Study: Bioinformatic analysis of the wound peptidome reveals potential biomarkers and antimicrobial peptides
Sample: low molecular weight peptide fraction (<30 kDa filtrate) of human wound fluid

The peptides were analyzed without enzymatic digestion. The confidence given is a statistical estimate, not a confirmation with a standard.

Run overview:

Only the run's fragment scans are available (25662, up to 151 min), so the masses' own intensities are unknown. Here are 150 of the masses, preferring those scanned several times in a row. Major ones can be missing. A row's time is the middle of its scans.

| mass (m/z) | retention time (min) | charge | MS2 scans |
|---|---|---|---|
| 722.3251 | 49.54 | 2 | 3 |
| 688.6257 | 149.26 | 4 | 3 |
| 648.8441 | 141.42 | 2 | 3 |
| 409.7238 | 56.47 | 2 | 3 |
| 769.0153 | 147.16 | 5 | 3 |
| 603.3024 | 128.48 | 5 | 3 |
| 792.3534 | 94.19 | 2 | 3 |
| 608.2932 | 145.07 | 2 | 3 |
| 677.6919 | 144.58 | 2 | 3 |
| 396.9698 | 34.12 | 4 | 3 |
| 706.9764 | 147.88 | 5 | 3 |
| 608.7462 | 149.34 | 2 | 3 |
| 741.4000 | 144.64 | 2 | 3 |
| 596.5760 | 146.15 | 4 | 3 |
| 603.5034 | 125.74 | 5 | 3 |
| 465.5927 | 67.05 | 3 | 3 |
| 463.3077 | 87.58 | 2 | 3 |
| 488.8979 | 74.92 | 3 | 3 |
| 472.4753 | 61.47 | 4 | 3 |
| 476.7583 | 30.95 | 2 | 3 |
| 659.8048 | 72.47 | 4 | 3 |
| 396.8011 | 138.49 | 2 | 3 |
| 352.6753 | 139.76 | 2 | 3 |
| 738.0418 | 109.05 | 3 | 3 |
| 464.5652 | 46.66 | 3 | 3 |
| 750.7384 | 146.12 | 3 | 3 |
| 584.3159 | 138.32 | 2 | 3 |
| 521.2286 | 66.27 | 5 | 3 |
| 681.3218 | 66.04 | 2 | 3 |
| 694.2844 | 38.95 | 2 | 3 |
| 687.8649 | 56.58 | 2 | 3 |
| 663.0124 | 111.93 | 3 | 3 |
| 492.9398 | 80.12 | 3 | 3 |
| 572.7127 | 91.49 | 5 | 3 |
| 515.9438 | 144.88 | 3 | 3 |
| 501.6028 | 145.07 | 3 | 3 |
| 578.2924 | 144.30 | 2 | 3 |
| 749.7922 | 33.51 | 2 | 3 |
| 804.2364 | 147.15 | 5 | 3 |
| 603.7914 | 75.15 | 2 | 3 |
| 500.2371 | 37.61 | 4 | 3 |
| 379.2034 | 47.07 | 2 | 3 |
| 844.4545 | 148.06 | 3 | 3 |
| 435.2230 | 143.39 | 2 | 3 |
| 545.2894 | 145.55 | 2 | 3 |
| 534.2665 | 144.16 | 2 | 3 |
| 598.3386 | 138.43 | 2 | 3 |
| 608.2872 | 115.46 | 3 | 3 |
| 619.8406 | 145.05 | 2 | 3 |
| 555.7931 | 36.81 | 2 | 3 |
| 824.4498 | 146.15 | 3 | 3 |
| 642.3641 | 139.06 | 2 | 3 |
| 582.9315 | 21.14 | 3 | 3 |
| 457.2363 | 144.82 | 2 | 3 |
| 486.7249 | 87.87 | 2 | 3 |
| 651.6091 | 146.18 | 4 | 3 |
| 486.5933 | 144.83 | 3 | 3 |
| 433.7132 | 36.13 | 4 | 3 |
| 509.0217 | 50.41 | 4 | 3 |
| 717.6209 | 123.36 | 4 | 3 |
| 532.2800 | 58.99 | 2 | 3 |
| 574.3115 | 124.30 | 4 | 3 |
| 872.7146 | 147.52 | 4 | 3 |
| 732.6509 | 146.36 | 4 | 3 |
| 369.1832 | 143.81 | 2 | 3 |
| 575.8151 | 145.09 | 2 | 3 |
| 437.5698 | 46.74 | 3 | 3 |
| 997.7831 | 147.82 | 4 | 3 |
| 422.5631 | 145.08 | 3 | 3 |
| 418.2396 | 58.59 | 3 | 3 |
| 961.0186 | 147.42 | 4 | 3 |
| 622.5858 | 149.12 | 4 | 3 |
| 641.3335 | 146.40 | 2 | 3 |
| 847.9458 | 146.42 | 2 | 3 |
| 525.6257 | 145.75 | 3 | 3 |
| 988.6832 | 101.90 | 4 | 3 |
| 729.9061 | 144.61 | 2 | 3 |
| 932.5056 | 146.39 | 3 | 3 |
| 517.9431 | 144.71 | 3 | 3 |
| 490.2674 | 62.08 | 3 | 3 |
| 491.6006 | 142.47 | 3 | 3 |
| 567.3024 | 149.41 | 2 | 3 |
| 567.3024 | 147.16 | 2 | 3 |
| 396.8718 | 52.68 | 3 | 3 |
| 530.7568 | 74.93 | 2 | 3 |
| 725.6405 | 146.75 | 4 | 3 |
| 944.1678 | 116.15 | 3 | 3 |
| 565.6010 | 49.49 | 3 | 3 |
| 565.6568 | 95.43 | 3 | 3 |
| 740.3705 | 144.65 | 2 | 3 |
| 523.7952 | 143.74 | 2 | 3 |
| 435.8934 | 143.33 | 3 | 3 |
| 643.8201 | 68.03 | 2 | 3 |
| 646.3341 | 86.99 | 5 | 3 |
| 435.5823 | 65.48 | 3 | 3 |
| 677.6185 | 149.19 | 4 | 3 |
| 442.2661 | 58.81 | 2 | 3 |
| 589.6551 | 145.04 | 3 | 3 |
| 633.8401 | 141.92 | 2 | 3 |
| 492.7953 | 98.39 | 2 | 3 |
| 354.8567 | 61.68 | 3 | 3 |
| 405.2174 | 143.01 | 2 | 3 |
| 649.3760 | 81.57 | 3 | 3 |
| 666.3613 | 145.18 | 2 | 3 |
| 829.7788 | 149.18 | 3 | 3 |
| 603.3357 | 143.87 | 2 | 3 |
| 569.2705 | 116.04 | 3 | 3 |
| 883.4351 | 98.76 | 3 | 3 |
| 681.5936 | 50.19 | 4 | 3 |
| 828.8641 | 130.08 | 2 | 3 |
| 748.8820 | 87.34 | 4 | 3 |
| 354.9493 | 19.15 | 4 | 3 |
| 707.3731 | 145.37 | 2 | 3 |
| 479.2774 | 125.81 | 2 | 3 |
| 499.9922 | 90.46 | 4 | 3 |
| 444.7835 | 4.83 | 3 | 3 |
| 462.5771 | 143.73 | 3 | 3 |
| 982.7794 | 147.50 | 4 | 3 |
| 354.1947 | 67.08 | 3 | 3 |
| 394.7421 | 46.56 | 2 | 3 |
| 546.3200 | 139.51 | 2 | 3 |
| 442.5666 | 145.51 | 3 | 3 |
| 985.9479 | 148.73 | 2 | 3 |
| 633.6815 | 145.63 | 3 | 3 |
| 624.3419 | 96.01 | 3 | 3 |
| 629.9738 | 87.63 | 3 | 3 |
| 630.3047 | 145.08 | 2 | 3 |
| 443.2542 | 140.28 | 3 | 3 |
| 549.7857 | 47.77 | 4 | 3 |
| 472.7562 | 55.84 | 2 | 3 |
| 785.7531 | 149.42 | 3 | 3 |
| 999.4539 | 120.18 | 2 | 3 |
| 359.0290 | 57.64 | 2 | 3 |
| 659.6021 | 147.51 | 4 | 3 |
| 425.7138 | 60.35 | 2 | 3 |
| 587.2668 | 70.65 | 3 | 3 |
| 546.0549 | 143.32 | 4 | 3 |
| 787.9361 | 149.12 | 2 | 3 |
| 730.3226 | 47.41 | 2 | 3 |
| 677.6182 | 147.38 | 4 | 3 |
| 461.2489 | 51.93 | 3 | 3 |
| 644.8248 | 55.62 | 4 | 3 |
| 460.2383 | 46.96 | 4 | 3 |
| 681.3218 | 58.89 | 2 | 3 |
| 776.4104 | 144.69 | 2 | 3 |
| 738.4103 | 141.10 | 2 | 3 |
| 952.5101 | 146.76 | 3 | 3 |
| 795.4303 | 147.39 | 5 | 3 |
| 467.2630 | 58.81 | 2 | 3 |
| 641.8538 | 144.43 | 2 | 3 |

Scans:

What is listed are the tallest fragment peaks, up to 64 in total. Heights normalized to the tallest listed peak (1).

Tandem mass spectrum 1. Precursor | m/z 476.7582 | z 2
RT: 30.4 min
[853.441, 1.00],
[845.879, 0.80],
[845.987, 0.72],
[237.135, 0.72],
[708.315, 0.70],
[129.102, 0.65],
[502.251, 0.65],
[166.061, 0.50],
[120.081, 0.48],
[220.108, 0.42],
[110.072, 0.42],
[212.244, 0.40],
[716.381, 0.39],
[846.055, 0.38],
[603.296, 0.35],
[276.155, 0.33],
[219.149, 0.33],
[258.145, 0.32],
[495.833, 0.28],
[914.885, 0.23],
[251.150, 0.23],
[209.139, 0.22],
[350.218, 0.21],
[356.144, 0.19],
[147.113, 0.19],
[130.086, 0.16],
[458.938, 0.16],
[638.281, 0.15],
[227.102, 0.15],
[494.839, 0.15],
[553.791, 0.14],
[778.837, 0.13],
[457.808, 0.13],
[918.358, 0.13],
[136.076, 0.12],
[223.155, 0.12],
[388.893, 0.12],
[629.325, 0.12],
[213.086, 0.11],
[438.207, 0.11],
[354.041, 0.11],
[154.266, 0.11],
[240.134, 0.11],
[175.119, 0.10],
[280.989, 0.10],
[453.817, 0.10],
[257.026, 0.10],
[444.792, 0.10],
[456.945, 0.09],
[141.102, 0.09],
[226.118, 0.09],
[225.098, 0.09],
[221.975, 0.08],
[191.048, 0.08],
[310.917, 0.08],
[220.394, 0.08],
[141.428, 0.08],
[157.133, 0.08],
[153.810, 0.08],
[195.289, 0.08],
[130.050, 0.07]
Ranking: {"VHLTPEEK": "99%"}
Protein: Hemoglobin subunit beta (HBB, P68871) (or a close relative)
Ions assigned:
ion	m/z
y7	853.441
b2	237.135
y1-18	129.102
y4	502.251
imm(H)	110.072
y6	716.381
y5	603.296
y2	276.155
y2-18	258.145
a2	209.139
b3	350.218
internal PEE	356.144
y1	147.113
y1-17	130.086

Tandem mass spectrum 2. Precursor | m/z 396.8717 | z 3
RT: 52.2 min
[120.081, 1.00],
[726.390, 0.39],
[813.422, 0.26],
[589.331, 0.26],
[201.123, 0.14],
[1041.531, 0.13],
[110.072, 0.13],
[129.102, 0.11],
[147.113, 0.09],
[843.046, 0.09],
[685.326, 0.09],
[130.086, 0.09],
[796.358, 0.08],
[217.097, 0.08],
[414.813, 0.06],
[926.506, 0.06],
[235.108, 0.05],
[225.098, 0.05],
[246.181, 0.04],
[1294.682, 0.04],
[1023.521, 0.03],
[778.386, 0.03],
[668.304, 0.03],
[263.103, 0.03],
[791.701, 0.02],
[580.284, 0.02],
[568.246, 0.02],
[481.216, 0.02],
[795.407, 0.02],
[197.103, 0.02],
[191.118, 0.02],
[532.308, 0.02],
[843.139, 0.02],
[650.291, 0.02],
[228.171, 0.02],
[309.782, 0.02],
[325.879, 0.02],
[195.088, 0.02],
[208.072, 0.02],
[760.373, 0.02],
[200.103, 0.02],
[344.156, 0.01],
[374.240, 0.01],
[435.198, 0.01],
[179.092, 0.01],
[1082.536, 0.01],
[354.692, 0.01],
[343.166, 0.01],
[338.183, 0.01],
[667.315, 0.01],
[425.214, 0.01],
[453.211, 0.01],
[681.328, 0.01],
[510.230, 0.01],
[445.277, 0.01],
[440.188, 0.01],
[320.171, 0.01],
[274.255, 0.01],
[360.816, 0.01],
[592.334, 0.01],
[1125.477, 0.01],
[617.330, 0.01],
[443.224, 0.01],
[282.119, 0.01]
Ranking: {"FDLSHGSAQVK": "99%"}
Protein: Hemoglobin subunit alpha (HBA1, P69905) (or a close relative)
Ions assigned:
ion	m/z
imm(F)	120.081
y7	726.390
y8	813.422
y6	589.331
internal LS	201.123
y10	1041.531
imm(H)	110.072
y1-18	129.102
y1	147.113
y1-17	130.086
y9	926.506
a2	235.108
internal SH	225.098
y2	246.181
y10-18	1023.521
b2	263.103
y8-18	795.407
internal SH-28	197.103
y5	532.308
y2-18	228.171
internal HG	195.088
internal AQ	200.103
internal GSAQ	344.156
y3	374.240
y7-18^2+	354.692
internal LSH	338.183
internal DLSH	453.211
y4	445.277
internal LSH-18	320.171
internal SHG	282.119

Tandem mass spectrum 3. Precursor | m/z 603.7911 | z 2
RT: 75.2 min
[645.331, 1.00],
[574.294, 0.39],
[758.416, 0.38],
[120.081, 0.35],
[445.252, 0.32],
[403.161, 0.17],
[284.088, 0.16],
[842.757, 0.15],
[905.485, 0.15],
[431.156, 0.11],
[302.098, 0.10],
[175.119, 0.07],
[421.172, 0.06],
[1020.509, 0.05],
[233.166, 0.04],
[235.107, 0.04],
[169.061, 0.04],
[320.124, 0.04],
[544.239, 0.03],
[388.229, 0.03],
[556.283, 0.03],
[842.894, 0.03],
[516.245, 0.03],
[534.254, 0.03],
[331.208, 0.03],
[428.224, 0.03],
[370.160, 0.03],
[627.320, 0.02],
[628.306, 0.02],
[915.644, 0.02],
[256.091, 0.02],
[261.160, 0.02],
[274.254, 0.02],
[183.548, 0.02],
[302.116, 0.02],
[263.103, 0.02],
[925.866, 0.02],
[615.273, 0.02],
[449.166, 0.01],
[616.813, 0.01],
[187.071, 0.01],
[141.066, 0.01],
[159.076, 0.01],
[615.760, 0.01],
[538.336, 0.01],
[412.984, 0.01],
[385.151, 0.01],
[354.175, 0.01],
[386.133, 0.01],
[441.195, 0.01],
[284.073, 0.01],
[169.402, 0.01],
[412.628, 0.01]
Ranking: {"EGDFLAEGGGVR": "99%"}
Protein: Fibrinogen alpha chain (FGA, P02671)
Ions assigned:
ion	m/z
y7	645.331
y6	574.294
y8	758.416
imm(F)	120.081
y5	445.252
b3-18	284.088
y9	905.485
b4-18	431.156
b3	302.098
y1	175.119
a4	421.172
y10	1020.509
internal FL-28	233.166
internal DF-28	235.107
b2-18	169.061
internal GDF	320.124
b5-18	544.239
y4	388.229
y6-18	556.283
y3	331.208
y5-17	428.224
y7-18	627.320
y7-17	628.306
internal FL	261.160
internal DF	263.103
b6-18	615.273
b4	449.166
b2	187.071
a2	159.076

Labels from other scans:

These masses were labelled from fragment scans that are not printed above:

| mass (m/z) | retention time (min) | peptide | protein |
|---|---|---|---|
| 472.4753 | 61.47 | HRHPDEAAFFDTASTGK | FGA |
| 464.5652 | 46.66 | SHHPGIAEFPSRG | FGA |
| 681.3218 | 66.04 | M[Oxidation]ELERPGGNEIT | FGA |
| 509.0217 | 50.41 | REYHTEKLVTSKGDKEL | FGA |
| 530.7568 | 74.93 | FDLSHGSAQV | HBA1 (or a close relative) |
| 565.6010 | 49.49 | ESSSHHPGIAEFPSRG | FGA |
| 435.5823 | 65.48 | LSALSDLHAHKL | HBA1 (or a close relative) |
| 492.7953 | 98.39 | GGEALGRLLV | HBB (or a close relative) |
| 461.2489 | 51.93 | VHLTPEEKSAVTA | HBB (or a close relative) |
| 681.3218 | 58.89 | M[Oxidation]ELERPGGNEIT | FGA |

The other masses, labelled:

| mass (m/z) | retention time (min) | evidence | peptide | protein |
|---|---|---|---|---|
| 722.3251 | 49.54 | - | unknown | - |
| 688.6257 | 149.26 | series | likely a PEG-type polymer or detergent, one of a series 44.026 Da apart in neutral mass | - |
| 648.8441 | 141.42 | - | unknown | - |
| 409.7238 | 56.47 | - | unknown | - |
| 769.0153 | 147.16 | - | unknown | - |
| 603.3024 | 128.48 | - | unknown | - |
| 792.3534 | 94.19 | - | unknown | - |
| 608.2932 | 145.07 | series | likely a PEG-type polymer or detergent, one of a series 44.026 Da apart in neutral mass | - |
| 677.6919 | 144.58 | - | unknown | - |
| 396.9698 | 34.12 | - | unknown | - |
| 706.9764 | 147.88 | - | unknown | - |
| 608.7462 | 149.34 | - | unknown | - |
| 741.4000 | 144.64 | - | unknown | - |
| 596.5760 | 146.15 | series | likely a PEG-type polymer or detergent, one of a series 44.026 Da apart in neutral mass | - |
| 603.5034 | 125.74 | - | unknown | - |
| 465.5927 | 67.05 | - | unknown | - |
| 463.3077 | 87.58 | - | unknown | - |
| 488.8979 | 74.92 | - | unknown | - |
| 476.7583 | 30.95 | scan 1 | VHLTPEEK | HBB (or a close relative) |
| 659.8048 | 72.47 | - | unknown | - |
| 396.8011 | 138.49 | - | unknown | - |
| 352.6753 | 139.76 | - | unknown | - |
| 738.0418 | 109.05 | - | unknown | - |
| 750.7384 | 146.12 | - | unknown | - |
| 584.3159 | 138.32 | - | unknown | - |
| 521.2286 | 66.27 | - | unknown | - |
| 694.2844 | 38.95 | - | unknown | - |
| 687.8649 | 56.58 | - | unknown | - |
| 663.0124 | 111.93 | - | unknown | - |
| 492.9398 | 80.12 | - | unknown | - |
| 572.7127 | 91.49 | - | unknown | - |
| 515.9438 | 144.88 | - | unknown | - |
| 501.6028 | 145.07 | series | likely a PEG-type polymer or detergent, one of a series 44.026 Da apart in neutral mass | - |
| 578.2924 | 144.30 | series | likely a PEG-type polymer or detergent, one of a series 44.026 Da apart in neutral mass | - |
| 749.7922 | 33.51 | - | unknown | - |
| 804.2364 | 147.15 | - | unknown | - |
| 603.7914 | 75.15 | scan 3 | EGDFLAEGGGVR | FGA |
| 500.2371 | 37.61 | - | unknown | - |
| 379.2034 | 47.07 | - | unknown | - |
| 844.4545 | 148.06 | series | likely a PEG-type polymer or detergent, one of a series 44.026 Da apart in neutral mass | - |
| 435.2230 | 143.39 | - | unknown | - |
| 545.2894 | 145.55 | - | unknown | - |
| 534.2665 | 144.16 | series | likely a PEG-type polymer or detergent, one of a series 44.026 Da apart in neutral mass | - |
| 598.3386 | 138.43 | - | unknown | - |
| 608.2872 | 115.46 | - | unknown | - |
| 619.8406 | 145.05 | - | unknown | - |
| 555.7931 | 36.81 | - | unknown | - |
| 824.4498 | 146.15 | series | likely a PEG-type polymer or detergent, one of a series 44.026 Da apart in neutral mass | - |
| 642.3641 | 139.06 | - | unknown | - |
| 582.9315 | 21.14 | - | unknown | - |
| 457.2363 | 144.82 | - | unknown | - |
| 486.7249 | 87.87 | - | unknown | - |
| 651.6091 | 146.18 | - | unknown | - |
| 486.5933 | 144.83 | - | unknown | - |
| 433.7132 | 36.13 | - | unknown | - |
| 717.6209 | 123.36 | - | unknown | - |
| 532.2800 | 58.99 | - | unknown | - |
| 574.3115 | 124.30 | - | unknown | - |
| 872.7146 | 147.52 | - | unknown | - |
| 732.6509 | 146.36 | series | likely a PEG-type polymer or detergent, one of a series 44.026 Da apart in neutral mass | - |
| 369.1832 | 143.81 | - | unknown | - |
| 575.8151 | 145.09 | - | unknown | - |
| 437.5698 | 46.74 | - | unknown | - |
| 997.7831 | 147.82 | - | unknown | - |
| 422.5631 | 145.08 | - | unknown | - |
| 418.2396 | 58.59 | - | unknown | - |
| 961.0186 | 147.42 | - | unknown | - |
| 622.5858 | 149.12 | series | likely a PEG-type polymer or detergent, one of a series 44.026 Da apart in neutral mass | - |
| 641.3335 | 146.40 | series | likely a PEG-type polymer or detergent, one of a series 44.026 Da apart in neutral mass | - |
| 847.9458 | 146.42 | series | likely a PEG-type polymer or detergent, one of a series 44.026 Da apart in neutral mass | - |
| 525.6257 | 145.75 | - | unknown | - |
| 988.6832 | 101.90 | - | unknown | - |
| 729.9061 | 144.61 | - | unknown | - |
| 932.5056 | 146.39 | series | likely a PEG-type polymer or detergent, one of a series 44.026 Da apart in neutral mass | - |
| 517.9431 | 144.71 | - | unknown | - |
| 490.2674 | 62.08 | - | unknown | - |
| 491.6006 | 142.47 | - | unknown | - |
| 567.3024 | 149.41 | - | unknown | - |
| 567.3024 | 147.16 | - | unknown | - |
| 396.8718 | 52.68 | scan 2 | FDLSHGSAQVK | HBA1 (or a close relative) |
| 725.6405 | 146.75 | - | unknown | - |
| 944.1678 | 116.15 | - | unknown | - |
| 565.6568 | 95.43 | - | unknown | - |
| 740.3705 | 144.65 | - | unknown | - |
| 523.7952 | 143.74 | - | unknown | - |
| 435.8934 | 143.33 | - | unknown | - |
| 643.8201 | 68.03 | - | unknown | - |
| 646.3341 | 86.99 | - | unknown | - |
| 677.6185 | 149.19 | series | likely a PEG-type polymer or detergent, one of a series 44.026 Da apart in neutral mass | - |
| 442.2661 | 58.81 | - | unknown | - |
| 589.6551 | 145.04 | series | likely a PEG-type polymer or detergent, one of a series 44.026 Da apart in neutral mass | - |
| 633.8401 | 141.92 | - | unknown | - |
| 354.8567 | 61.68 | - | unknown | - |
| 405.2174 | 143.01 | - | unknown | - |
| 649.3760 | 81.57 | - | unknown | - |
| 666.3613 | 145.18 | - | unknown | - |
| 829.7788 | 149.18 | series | likely a PEG-type polymer or detergent, one of a series 44.026 Da apart in neutral mass | - |
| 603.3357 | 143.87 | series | likely a PEG-type polymer or detergent, one of a series 44.026 Da apart in neutral mass | - |
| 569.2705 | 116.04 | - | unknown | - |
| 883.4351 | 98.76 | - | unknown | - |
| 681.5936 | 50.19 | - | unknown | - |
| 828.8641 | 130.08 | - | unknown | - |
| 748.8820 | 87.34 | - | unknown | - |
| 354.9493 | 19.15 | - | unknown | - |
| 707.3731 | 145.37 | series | likely a PEG-type polymer or detergent, one of a series 44.026 Da apart in neutral mass | - |
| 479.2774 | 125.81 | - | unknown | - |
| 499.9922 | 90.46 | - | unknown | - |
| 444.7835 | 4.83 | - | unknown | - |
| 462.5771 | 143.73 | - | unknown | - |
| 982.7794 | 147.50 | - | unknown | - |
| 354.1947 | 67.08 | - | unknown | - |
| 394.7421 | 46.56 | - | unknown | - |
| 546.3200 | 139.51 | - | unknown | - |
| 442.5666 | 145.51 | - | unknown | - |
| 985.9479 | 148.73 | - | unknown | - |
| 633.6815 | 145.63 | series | likely a PEG-type polymer or detergent, one of a series 44.026 Da apart in neutral mass | - |
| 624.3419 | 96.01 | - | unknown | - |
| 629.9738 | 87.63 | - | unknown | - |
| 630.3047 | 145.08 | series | likely a PEG-type polymer or detergent, one of a series 44.026 Da apart in neutral mass | - |
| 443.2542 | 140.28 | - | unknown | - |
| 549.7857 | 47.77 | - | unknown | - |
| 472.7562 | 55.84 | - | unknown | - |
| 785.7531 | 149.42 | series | likely a PEG-type polymer or detergent, one of a series 44.026 Da apart in neutral mass | - |
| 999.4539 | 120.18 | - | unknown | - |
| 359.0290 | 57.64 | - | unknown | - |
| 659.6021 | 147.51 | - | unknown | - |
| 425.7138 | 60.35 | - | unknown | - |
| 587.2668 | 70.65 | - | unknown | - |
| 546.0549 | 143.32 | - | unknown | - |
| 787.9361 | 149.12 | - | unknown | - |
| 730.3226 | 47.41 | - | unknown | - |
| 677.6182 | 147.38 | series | likely a PEG-type polymer or detergent, one of a series 44.026 Da apart in neutral mass | - |
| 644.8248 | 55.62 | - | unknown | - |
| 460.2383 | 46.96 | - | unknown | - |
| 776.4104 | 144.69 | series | likely a PEG-type polymer or detergent, one of a series 44.026 Da apart in neutral mass | - |
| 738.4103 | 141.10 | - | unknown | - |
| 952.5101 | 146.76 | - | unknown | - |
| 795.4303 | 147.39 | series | likely a PEG-type polymer or detergent, one of a series 44.026 Da apart in neutral mass | - |
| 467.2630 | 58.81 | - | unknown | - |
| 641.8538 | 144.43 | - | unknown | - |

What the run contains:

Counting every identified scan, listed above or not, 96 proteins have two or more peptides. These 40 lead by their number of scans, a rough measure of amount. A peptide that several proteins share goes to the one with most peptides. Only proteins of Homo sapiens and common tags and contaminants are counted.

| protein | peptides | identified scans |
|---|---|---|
| Hemoglobin subunit alpha (HBA1, P69905) | 203 | 336 |
| Fibrinogen alpha chain (FGA, P02671) | 145 | 222 |
| Hemoglobin subunit beta (HBB, P68871) | 114 | 169 |
| Albumin (ALB, P02768) | 34 | 63 |
| Apolipoprotein A-I (APOA1, P02647) | 39 | 42 |
| Actin, aortic smooth muscle (ACTA2, P62736) (or a close relative) | 30 | 40 |
| Apolipoprotein A-IV (APOA4, P06727) | 32 | 38 |
| Neuroblast differentiation-associated protein AHNAK (AHNAK, Q09666) | 30 | 33 |
| Fibrinogen beta chain (FGB, P02675) | 27 | 31 |
| Inter-alpha-trypsin inhibitor heavy chain H4 (ITIH4, Q14624) | 18 | 31 |
| Alpha-2-HS-glycoprotein (AHSG, P02765) | 18 | 29 |
| Titin (TTN, Q8WZ42) | 27 | 28 |
| Complement C3 (C3, P01024) | 21 | 22 |
| Thymosin beta-4 (TMSB4X, P62328) | 10 | 22 |
| Vimentin (VIM, P08670) | 15 | 16 |
| Collagen alpha-2(I) chain (COL1A2, P08123) | 13 | 16 |
| Histone H4 (H4C1, P62805) | 11 | 16 |
| Carbonic anhydrase 1 (CA1, P00915) | 13 | 15 |
| Myosin-2 (MYH2, Q9UKX2) (or a close relative) | 10 | 12 |
| Histone H1.4 (H1-4, P10412) | 10 | 12 |
| Histone H2B type 1-K (H2BC12, O60814) (or a close relative) | 9 | 12 |
| Albumin (ALB, P02769, Bos taurus), a common contaminant | 8 | 12 |
| Heat shock cognate 71 kDa protein (HSPA8, P11142) | 11 | 11 |
| Alpha-2-macroglobulin (A2M, P01023) | 11 | 11 |
| Tubulin beta-4B chain (TUBB4B, P68371) | 9 | 11 |
| Non-histone chromosomal protein HMG-17 (HMGN2, P05204) | 8 | 11 |
| Histone H2A type 1-B/E (H2AC4, P04908) (or a close relative) | 9 | 10 |
| Elongation factor 1-alpha 1 (EEF1A1, P68104) (or a close relative) | 8 | 10 |
| Trypsin (P00761, Sus scrofa), a common contaminant | 4 | 10 |
| Serotransferrin (TF, P02787) | 9 | 9 |
| Myosin-7 (MYH7, P12883) | 7 | 9 |
| Phosphoglycerate kinase 1 (PGK1, P00558) | 8 | 8 |
| Fibrinogen gamma chain (FGG, P02679) | 7 | 8 |
| Tubulin alpha-1A chain (TUBA1A, Q71U36) (or a close relative) | 7 | 8 |
| Actin, cytoplasmic 1 (ACTB, P60709) (or a close relative) | 6 | 8 |
| Creatine kinase M-type (CKM, P06732) | 7 | 7 |
| Beta-enolase (ENO3, P13929) | 7 | 7 |
| Annexin A2 (ANXA2, P07355) | 7 | 7 |
| Haptoglobin (HP, P00738) | 6 | 7 |
| Prothrombin (F2, P00734) | 6 | 7 |